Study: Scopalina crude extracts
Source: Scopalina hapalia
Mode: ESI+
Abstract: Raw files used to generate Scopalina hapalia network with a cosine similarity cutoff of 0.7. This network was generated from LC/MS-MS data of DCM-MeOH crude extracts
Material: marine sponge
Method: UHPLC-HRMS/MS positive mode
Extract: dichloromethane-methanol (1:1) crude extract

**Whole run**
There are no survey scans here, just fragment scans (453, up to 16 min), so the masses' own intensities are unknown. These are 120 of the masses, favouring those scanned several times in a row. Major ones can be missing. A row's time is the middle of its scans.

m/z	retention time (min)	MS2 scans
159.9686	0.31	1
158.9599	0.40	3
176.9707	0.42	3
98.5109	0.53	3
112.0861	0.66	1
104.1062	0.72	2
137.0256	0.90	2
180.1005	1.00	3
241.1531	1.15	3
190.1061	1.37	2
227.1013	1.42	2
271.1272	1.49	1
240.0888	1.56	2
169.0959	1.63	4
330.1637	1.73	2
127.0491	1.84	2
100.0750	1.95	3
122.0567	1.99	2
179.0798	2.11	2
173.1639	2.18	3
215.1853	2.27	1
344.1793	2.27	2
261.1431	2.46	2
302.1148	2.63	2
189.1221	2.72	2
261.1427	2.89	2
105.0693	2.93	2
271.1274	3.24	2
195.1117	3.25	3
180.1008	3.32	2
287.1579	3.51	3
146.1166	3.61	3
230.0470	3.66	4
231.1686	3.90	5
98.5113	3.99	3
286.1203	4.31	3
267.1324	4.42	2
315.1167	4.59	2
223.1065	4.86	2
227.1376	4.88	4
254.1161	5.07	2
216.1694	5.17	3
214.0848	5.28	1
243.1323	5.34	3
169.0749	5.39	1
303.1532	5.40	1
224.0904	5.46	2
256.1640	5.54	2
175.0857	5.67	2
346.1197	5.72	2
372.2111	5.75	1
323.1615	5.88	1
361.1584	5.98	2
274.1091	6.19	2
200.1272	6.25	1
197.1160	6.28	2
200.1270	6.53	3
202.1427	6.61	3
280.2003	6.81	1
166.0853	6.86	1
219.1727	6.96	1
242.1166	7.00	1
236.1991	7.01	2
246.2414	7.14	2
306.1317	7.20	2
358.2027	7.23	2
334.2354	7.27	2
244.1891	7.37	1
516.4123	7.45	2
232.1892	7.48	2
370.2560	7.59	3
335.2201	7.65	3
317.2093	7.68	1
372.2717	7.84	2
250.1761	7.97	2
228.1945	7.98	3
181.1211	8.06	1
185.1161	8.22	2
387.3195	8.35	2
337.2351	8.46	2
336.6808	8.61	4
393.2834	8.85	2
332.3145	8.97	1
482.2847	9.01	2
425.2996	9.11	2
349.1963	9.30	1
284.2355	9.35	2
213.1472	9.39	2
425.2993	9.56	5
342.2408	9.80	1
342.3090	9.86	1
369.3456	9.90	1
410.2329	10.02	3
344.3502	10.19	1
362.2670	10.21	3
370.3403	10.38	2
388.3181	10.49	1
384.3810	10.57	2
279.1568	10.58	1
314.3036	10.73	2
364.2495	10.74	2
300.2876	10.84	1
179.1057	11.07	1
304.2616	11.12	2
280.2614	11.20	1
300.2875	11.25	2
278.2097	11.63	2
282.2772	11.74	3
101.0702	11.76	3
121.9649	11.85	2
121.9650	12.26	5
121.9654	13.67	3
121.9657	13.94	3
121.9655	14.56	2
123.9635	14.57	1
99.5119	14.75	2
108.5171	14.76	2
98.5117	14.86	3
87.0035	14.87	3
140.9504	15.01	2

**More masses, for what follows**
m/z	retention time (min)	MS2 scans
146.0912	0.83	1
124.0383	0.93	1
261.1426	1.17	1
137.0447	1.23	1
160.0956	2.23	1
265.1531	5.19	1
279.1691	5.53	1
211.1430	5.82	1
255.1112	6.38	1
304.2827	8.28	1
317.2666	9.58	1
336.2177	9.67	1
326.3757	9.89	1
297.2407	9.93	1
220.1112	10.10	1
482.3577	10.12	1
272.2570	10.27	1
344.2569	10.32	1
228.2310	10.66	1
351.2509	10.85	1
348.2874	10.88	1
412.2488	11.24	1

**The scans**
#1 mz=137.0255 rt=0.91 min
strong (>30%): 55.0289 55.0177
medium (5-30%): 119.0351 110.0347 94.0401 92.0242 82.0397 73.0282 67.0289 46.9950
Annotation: [M+H]+ of C4H8O3S; best candidate, uncertain: 3-methylsulfinylpropanoic acid, C[S+]([O-])CCC(=O)O. Confidence 0.67. Class: Sulfoxides.
Assigned peaks: m/z 73.0282 C3H5O2+ (loss of CH4OS) | m/z 55.0177 C3H3O+ | m/z 46.9950 CH3S+ (loss of C3H6O3)
Chance of each structure for C4H8O3S [M+H]+: 3-methylsulfinylpropanoic acid, C[S+]([O-])CCC(=O)O (0.67) | something else (0.33)

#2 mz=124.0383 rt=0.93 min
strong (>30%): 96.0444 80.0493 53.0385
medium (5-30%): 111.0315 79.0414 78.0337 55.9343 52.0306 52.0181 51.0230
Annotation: [M+H]+ of nicotinic acid (C6H5NO2); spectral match. O=C(O)c1cccnc1 Alternative with the same formula: Isonicotinic acid (O=C(O)c1ccncc1).
Assigned peaks: m/z 96.0444 C5H6NO+ (loss of CO) | m/z 80.0493 C5H6N+ (loss of CO2) | m/z 78.0337 C5H4N+ (loss of CH2O2) | m/z 53.0385 C4H5+ (loss of C2HNO2) | m/z 52.0181 C3H2N+ (loss of C3H4O2) | m/z 51.0230 C4H3+ (loss of C2H3NO2)

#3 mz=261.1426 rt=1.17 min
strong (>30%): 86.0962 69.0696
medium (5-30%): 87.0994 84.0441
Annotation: [M+H]+ of C11H20N2O5; a weak lead is Leu-Glu, CC(C)CC(N)C(=O)NC(CCC(=O)O)C(=O)O or something close to it. Confidence 0.57. Class: Carboxylic acids and derivatives.
Assigned peaks: m/z 86.0962 C5H12N+ | m/z 84.0441 C4H6NO+ | m/z 69.0696 C5H9+

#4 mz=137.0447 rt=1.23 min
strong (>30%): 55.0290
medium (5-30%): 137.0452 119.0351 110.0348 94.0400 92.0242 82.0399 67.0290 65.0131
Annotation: C5H4N4O, seen as [M+H]+. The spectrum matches Hypoxanthine, O=c1[nH]cnc2[nH]cnc12 (MSI level 2). Compound class: Organoheterocyclic compounds / Imidazopyrimidines.
Assigned peaks: m/z 137.0452 C5H5N4O+ precursor | m/z 119.0351 C5H3N4+ (loss of H2O) | m/z 110.0348 C4H4N3O+ (loss of HCN) | m/z 94.0400 C4H4N3+ (loss of HNCO) | m/z 92.0242 C4H2N3+ (loss of CH3NO) | m/z 82.0399 C3H4N3+ (loss of C2HNO) | m/z 67.0290 C3H3N2+ (loss of C2H2N2O) | m/z 65.0131 C3HN2+ (loss of C2H4N2O) | m/z 55.0290 C2H3N2+ (loss of C3H2N2O)

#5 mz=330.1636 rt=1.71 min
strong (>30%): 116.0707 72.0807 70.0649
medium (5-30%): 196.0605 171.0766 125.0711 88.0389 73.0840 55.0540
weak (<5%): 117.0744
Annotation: [M+H]+ of C14H23N3O6; probably Val-Asp-Pro, CC(C)C(N)C(=O)NC(CC(=O)O)C(=O)N1CCCC1C(=O)O or a near isomer. Confidence 0.76. Class: Carboxylic acids and derivatives.
Assigned peaks: m/z 196.0605 C9H10NO4+ | m/z 171.0766 C7H11N2O3+ | m/z 125.0711 C6H9N2O+ | m/z 116.0707 C5H10NO2+ | m/z 88.0389 C3H6NO2+ | m/z 72.0807 C4H10N+ | m/z 70.0649 C4H8N+ | m/z 55.0540 C4H7+

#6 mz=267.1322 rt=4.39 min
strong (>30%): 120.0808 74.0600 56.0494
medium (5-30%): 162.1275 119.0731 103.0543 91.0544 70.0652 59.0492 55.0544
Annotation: [M+H]+ of C13H18N2O4; probably H-Thr-Phe-OH, CC(O)C(N)C(=O)NC(Cc1ccccc1)C(=O)O or a near isomer. Confidence 0.79. Class: Carboxylic acids and derivatives.
Assigned peaks: m/z 162.1275 C11H16N+ | m/z 120.0808 C8H10N+ | m/z 119.0731 C8H9N+• | m/z 103.0543 C8H7+ | m/z 91.0544 C7H7+ | m/z 74.0600 C3H8NO+ | m/z 70.0652 C4H8N+ | m/z 59.0492 C3H7O+ | m/z 56.0494 C3H6N+ | m/z 55.0544 C4H7+

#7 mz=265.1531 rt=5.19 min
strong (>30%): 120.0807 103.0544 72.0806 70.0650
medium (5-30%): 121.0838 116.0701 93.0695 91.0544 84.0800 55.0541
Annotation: Level 3: C14H20N2O3 | [M+H]+ | Valylphenylalanine or isomer | C(C)(C)C(N)C(O)=NC(Cc1ccccc1)C(=O)O.
Assigned peaks: m/z 120.0807 C8H10N+ | m/z 103.0544 C8H7+ | m/z 93.0695 C7H9+ | m/z 91.0544 C7H7+ | m/z 72.0806 C4H10N+

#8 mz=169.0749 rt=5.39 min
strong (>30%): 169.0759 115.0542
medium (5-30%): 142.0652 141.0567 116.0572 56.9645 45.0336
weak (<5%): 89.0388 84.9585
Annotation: [M+H]+ of C11H8N2; best candidate, uncertain: Norharman, c1ccc2c(c1)[nH]c1cnccc12. Confidence 0.57. Class: Indoles and derivatives.
Assigned peaks: m/z 169.0759 C11H9N2+ precursor | m/z 142.0652 C10H8N+ (loss of HCN) | m/z 115.0542 C9H7+ (loss of C2H2N2) | m/z 89.0388 C7H5+ (loss of C4H4N2)
Chance of each structure for C11H8N2 [M+H]+: Norharman, c1ccc2c(c1)[nH]c1cnccc12 (0.57) | 5-Carboline, c1ccc2c(c1)[nH]c1ccncc12 (0.05) | something else (0.38)

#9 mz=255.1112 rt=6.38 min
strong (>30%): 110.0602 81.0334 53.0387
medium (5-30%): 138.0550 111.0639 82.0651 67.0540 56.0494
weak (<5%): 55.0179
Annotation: [M+H]+ of C15H14N2O2; best candidate, uncertain: O=C1NCCC=C1CC(=O)c1c[nH]c2ccccc12. Confidence 0.69.
Assigned peaks: m/z 138.0550 C7H8NO2+ | m/z 110.0602 C6H8NO+ | m/z 82.0651 C5H8N+ | m/z 81.0334 C5H5O+ | m/z 67.0540 C5H7+ | m/z 56.0494 C3H6N+ | m/z 55.0179 C3H3O+ | m/z 53.0387 C4H5+
Chance of each structure for C15H14N2O2 [M+H]+: O=C1NCCC=C1CC(=O)c1c[nH]c2ccccc12 (0.69) | something else (0.31)

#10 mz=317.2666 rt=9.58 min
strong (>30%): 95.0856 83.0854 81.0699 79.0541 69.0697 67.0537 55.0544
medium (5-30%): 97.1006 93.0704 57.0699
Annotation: Level 3: C18H36O4 | [M+H]+ | 9,10-Dihydroxystearic acid or isomer | CCCCCCCCC(O)C(O)CCCCCCCC(=O)O Chain isomers are possible. (Fatty Acyls).
Assigned peaks: m/z 97.1006 C7H13+ | m/z 95.0856 C7H11+ | m/z 83.0854 C6H11+ | m/z 81.0699 C6H9+ | m/z 69.0697 C5H9+ | m/z 67.0537 C5H7+ | m/z 57.0699 C4H9+ | m/z 55.0544 C4H7+

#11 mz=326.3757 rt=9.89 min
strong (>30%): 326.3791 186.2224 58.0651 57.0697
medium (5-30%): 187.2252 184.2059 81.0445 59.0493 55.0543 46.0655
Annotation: [M]+ of C22H48N; probably Didecyl-dimethylammonium, CCCCCCCCCC[N+](C)(C)CCCCCCCCCC or a near isomer. Confidence 0.88.
Assigned peaks: m/z 326.3791 C22H48N+ precursor | m/z 186.2224 C12H28N+ | m/z 184.2059 C12H26N+ | m/z 58.0651 C3H8N+ | m/z 57.0697 C4H9+ | m/z 55.0543 C4H7+ | m/z 46.0655 C2H8N+

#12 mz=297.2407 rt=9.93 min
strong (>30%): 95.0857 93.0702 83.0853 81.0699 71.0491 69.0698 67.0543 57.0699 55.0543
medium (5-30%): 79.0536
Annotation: A weak lead: FA 18:2;O, C18H32O3, [M+H]+. Confidence 0.65.
Assigned peaks: m/z 95.0857 C7H11+ | m/z 93.0702 C7H9+ | m/z 83.0853 C6H11+ | m/z 81.0699 C6H9+ | m/z 79.0536 C6H7+ | m/z 71.0491 C4H7O+ | m/z 69.0698 C5H9+ | m/z 67.0543 C5H7+ | m/z 57.0699 C4H9+ | m/z 55.0543 C4H7+

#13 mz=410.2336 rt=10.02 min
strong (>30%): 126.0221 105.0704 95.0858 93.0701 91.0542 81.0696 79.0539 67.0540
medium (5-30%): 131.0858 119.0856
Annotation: [M+H]+ of C22H35NO4S. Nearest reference: FA 20:5 amide of taurine; the fit is partial. Double-bond position and branching are not determined. (N-acyl amide).
Assigned peaks: m/z 131.0858 C10H11+ | m/z 126.0221 C2H8NO3S+ | m/z 119.0856 C9H11+ | m/z 105.0704 C8H9+ | m/z 95.0858 C7H11+ | m/z 93.0701 C7H9+ | m/z 91.0542 C7H7+ | m/z 81.0696 C6H9+ | m/z 79.0539 C6H7+

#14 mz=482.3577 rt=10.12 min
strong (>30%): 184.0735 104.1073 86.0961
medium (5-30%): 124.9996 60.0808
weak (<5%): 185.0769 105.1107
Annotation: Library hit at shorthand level: LPC O-16:0 | C24H52NO6P | [M+H]+.
Assigned peaks: m/z 184.0735 C5H15NO4P+ | m/z 124.9996 C2H6O4P+ | m/z 104.1073 C5H14NO+ | m/z 86.0961 C5H12N+ | m/z 60.0808 C3H10N+

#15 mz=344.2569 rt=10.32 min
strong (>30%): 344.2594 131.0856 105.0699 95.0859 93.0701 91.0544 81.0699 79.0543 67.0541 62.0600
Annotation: NAE 20:6, C22H33NO2, [M+H]+; N-acylethanolamine by its class-specific fragments. The chain is known only by its carbons and double bonds.
Assigned peaks: m/z 344.2594 C22H34NO2+ precursor | m/z 131.0856 C10H11+ | m/z 105.0699 C8H9+ | m/z 95.0859 C7H11+ | m/z 93.0701 C7H9+ | m/z 91.0544 C7H7+ | m/z 81.0699 C6H9+ | m/z 79.0543 C6H7+ | m/z 67.0541 C5H7+ | m/z 62.0600 C2H8NO+

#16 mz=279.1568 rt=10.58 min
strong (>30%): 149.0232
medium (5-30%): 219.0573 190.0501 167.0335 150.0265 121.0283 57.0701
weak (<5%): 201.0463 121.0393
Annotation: [M+H]+ of C16H22O4; a weak lead is Dibutyl phthalate, CCCCOC(=O)c1ccccc1C(=O)OCCCC or something close to it. Confidence 0.50. Class: Benzene and substituted derivatives.
Assigned peaks: m/z 167.0335 C8H7O4+ | m/z 149.0232 C8H5O3+ | m/z 121.0283 C7H5O2+ | m/z 57.0701 C4H9+

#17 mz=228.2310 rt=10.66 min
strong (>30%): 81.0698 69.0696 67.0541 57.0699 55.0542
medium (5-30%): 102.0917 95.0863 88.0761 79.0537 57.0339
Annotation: [M+H]+ of C14H29NO; a weak lead is Tetradecanamide, CCCCCCCCCCCCCC(N)=O or something close to it. Confidence 0.50.
Assigned peaks: m/z 102.0917 C5H12NO+ | m/z 95.0863 C7H11+ | m/z 88.0761 C4H10NO+ | m/z 81.0698 C6H9+ | m/z 79.0537 C6H7+ | m/z 69.0696 C5H9+ | m/z 67.0541 C5H7+ | m/z 57.0699 C4H9+ | m/z 57.0339 C3H5O+ | m/z 55.0542 C4H7+
Chance of each structure for C14H29NO [M+H]+: Tetradecanamide, CCCCCCCCCCCCCC(N)=O (0.44) | something else (0.56)

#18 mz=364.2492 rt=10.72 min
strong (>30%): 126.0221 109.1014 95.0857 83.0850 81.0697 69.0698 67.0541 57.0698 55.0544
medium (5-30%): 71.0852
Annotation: [M+H]+ of C18H37NO4S. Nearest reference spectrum Tau-C16:0, CCCCCCCCCCCCCCCC(=O)NCCS(=O)(=O)O; the fit is partial, so an isomer is as likely. Chain isomers are possible.
Assigned peaks: m/z 126.0221 C2H8NO3S+ | m/z 109.1014 C8H13+ | m/z 95.0857 C7H11+ | m/z 83.0850 C6H11+ | m/z 81.0697 C6H9+ | m/z 71.0852 C5H11+ | m/z 69.0698 C5H9+ | m/z 67.0541 C5H7+ | m/z 57.0698 C4H9+ | m/z 55.0544 C4H7+

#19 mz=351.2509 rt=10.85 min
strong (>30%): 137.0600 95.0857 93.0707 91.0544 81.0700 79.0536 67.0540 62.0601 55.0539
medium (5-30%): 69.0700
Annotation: [M+H]+ of C21H34O4; probably 10-Gingerol, CCCCCCCCCC(O)CC(=O)CCc1ccc(O)c(OC)c1 or a near isomer. Confidence 0.79.
Assigned peaks: m/z 137.0600 C8H9O2+ | m/z 95.0857 C7H11+ | m/z 93.0707 C7H9+ | m/z 91.0544 C7H7+ | m/z 81.0700 C6H9+ | m/z 79.0536 C6H7+ | m/z 69.0700 C5H9+ | m/z 67.0540 C5H7+ | m/z 55.0539 C4H7+

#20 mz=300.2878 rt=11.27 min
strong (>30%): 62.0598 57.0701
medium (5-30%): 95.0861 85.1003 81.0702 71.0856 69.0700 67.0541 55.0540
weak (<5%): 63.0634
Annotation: [M+H]+ of NAE 16:0, C18H37NO2 (rule-based lipid annotation).
Assigned peaks: m/z 95.0861 C7H11+ | m/z 85.1003 C6H13+ | m/z 81.0702 C6H9+ | m/z 71.0856 C5H11+ | m/z 69.0700 C5H9+ | m/z 67.0541 C5H7+ | m/z 62.0598 C2H8NO+ | m/z 57.0701 C4H9+ | m/z 55.0540 C4H7+

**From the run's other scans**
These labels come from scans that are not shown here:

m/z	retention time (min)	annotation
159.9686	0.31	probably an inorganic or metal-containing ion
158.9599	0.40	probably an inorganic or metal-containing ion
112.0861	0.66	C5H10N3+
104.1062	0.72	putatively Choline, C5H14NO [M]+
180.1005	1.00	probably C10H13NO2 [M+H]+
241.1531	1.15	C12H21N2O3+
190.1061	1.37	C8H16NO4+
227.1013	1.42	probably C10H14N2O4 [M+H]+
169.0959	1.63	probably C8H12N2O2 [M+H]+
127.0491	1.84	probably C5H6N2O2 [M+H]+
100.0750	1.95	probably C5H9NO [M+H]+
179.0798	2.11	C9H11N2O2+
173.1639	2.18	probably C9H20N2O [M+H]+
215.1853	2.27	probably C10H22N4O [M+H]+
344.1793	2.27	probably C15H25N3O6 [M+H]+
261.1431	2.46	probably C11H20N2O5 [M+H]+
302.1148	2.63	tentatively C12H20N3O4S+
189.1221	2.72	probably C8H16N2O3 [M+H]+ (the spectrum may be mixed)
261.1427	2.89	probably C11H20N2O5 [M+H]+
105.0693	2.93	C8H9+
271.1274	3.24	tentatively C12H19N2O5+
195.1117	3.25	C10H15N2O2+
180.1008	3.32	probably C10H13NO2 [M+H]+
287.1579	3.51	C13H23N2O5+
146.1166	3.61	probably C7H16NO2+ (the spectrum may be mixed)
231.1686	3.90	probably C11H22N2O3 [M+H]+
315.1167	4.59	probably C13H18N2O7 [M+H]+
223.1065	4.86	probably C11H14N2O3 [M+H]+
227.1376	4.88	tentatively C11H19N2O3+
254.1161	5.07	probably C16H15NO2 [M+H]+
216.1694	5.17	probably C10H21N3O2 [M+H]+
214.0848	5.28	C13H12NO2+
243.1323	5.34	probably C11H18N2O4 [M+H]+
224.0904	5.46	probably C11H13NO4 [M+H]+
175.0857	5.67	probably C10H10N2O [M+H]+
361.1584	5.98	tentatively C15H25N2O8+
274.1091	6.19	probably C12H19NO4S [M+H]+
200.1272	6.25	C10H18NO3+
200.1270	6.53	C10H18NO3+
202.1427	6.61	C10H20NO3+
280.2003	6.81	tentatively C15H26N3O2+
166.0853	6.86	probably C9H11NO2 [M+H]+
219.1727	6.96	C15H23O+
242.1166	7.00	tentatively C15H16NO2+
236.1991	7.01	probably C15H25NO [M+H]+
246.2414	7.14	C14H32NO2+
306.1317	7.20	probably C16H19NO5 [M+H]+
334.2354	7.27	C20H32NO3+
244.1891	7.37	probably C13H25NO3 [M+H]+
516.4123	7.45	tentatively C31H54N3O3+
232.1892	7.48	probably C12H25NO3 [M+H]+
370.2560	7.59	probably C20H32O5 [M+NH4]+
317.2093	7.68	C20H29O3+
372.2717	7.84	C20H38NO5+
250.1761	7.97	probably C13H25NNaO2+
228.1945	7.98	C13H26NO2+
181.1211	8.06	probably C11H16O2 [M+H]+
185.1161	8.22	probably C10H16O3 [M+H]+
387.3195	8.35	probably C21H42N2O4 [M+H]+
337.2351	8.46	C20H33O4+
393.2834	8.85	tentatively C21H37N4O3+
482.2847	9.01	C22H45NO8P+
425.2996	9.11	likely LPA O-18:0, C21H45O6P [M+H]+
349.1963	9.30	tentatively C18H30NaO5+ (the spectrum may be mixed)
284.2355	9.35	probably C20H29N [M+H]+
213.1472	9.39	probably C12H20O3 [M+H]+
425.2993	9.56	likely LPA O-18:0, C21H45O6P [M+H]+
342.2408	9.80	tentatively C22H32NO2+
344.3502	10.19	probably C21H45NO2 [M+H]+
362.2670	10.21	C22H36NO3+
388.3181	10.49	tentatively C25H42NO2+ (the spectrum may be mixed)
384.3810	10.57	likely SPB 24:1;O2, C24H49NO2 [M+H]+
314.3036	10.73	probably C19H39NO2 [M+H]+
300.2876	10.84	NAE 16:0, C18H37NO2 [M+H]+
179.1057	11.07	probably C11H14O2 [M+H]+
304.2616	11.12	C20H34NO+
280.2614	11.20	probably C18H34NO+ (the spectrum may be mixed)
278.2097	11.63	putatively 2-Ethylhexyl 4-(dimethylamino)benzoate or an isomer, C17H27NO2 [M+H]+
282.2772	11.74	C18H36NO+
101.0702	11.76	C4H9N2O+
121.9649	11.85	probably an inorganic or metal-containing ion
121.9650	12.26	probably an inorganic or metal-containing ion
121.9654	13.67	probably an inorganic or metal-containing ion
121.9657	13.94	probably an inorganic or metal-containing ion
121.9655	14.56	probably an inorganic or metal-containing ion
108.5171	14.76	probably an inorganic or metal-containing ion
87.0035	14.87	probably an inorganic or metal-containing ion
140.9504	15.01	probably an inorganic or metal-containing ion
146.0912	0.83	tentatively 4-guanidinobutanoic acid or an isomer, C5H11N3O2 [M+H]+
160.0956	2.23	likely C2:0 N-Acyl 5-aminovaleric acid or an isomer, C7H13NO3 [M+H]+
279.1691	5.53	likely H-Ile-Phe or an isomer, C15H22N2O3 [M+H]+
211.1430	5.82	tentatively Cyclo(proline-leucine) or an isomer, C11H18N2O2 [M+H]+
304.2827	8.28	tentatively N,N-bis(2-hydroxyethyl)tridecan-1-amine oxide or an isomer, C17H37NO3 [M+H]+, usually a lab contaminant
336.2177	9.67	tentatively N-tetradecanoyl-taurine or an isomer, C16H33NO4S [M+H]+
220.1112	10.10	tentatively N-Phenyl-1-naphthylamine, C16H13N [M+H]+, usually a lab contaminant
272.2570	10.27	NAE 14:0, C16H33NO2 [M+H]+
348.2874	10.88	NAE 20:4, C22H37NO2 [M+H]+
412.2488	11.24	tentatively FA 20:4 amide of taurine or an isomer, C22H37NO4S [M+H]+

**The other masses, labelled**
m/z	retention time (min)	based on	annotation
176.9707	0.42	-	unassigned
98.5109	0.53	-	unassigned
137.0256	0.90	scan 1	tentatively 3-methylsulfinylpropanoic acid, C4H8O3S [M+H]+
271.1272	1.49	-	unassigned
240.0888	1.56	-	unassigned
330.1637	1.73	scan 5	likely Val-Asp-Pro or an isomer, C14H23N3O6 [M+H]+
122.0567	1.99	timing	probably [M+Na]+ of the molecule that gives 100.0750 (C5H9NO)
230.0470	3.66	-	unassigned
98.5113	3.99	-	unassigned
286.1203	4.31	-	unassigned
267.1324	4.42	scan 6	likely H-Thr-Phe-OH or an isomer, C13H18N2O4 [M+H]+
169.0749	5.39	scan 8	tentatively Norharman, C11H8N2 [M+H]+
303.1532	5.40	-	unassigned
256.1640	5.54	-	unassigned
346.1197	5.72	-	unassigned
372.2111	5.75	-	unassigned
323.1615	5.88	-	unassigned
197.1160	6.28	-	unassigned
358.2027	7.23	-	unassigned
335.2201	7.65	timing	probably [M+H-H2O]+ of the molecule that gives 370.2560 (C20H32O5)
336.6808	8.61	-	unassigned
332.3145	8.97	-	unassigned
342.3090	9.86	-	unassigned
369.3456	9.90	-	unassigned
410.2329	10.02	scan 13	tentatively FA 20:5 amide of taurine or an isomer, C22H35NO4S [M+H]+
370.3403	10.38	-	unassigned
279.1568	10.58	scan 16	tentatively Dibutyl phthalate or an isomer, C16H22O4 [M+H]+, usually a lab contaminant
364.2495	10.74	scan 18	tentatively Tau-C16:0 or an isomer, C18H37NO4S [M+H]+
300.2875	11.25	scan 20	NAE 16:0, C18H37NO2 [M+H]+
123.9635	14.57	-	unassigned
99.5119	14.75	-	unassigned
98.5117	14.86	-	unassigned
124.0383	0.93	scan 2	putatively nicotinic acid or an isomer, C6H5NO2 [M+H]+
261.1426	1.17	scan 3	tentatively Leu-Glu or an isomer, C11H20N2O5 [M+H]+
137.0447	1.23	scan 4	putatively Hypoxanthine, C5H4N4O [M+H]+
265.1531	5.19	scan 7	tentatively Valylphenylalanine or an isomer, C14H20N2O3 [M+H]+
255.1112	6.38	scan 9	tentatively O=C1NCCC=C1CC(=O)c1c[nH]c2ccccc12, C15H14N2O2 [M+H]+
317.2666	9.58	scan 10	tentatively 9,10-Dihydroxystearic acid or an isomer, C18H36O4 [M+H]+
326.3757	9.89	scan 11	likely Didecyl-dimethylammonium or an isomer, C22H48N [M]+, usually a lab contaminant
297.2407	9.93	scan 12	tentatively FA 18:2;O, C18H32O3 [M+H]+
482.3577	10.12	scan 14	putatively LPC O-16:0, C24H52NO6P [M+H]+
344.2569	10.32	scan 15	NAE 20:6, C22H33NO2 [M+H]+
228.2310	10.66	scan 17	tentatively Tetradecanamide or an isomer, C14H29NO [M+H]+, usually a lab contaminant
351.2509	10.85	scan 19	likely 10-Gingerol or an isomer, C21H34O4 [M+H]+

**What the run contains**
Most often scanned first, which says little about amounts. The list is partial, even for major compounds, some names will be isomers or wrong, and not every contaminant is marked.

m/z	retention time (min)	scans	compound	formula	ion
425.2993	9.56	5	likely LPA O-18:0	C21H45O6P	[M+H]+
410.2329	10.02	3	tentatively FA 20:5 amide of taurine or an isomer	C22H35NO4S	[M+H]+
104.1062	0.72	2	putatively Choline	C5H14NO	[M]+
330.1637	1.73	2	likely Val-Asp-Pro or an isomer	C14H23N3O6	[M+H]+
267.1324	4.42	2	likely H-Thr-Phe-OH or an isomer	C13H18N2O4	[M+H]+
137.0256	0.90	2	tentatively 3-methylsulfinylpropanoic acid	C4H8O3S	[M+H]+
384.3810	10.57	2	likely SPB 24:1;O2	C24H49NO2	[M+H]+
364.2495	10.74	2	tentatively Tau-C16:0 or an isomer	C18H37NO4S	[M+H]+
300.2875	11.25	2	NAE 16:0	C18H37NO2	[M+H]+
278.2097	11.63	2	putatively 2-Ethylhexyl 4-(dimethylamino)benzoate or an isomer	C17H27NO2	[M+H]+
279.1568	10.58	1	tentatively Dibutyl phthalate or an isomer, usually a lab contaminant	C16H22O4	[M+H]+
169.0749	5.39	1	tentatively Norharman	C11H8N2	[M+H]+
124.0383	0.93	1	putatively nicotinic acid or an isomer	C6H5NO2	[M+H]+
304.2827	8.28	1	tentatively N,N-bis(2-hydroxyethyl)tridecan-1-amine oxide or an isomer, usually a lab contaminant	C17H37NO3	[M+H]+
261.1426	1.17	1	tentatively Leu-Glu or an isomer	C11H20N2O5	[M+H]+
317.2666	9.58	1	tentatively 9,10-Dihydroxystearic acid or an isomer	C18H36O4	[M+H]+
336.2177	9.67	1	tentatively N-tetradecanoyl-taurine or an isomer	C16H33NO4S	[M+H]+
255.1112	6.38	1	tentatively O=C1NCCC=C1CC(=O)c1c[nH]c2ccccc12	C15H14N2O2	[M+H]+
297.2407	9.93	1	tentatively FA 18:2;O	C18H32O3	[M+H]+
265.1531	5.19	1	tentatively Valylphenylalanine or an isomer	C14H20N2O3	[M+H]+
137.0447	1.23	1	putatively Hypoxanthine	C5H4N4O	[M+H]+
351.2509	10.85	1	likely 10-Gingerol or an isomer	C21H34O4	[M+H]+
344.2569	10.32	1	NAE 20:6	C22H33NO2	[M+H]+
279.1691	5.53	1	likely H-Ile-Phe or an isomer	C15H22N2O3	[M+H]+
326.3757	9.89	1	likely Didecyl-dimethylammonium or an isomer, usually a lab contaminant	C22H48N	[M]+
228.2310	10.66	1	tentatively Tetradecanamide or an isomer, usually a lab contaminant	C14H29NO	[M+H]+
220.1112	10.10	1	tentatively N-Phenyl-1-naphthylamine, usually a lab contaminant	C16H13N	[M+H]+
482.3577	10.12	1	putatively LPC O-16:0	C24H52NO6P	[M+H]+
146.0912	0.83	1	tentatively 4-guanidinobutanoic acid or an isomer	C5H11N3O2	[M+H]+
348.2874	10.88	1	NAE 20:4	C22H37NO2	[M+H]+
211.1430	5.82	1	tentatively Cyclo(proline-leucine) or an isomer	C11H18N2O2	[M+H]+
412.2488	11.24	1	tentatively FA 20:4 amide of taurine or an isomer	C22H37NO4S	[M+H]+
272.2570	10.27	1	NAE 14:0	C16H33NO2	[M+H]+
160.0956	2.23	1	likely C2:0 N-Acyl 5-aminovaleric acid or an isomer	C7H13NO3	[M+H]+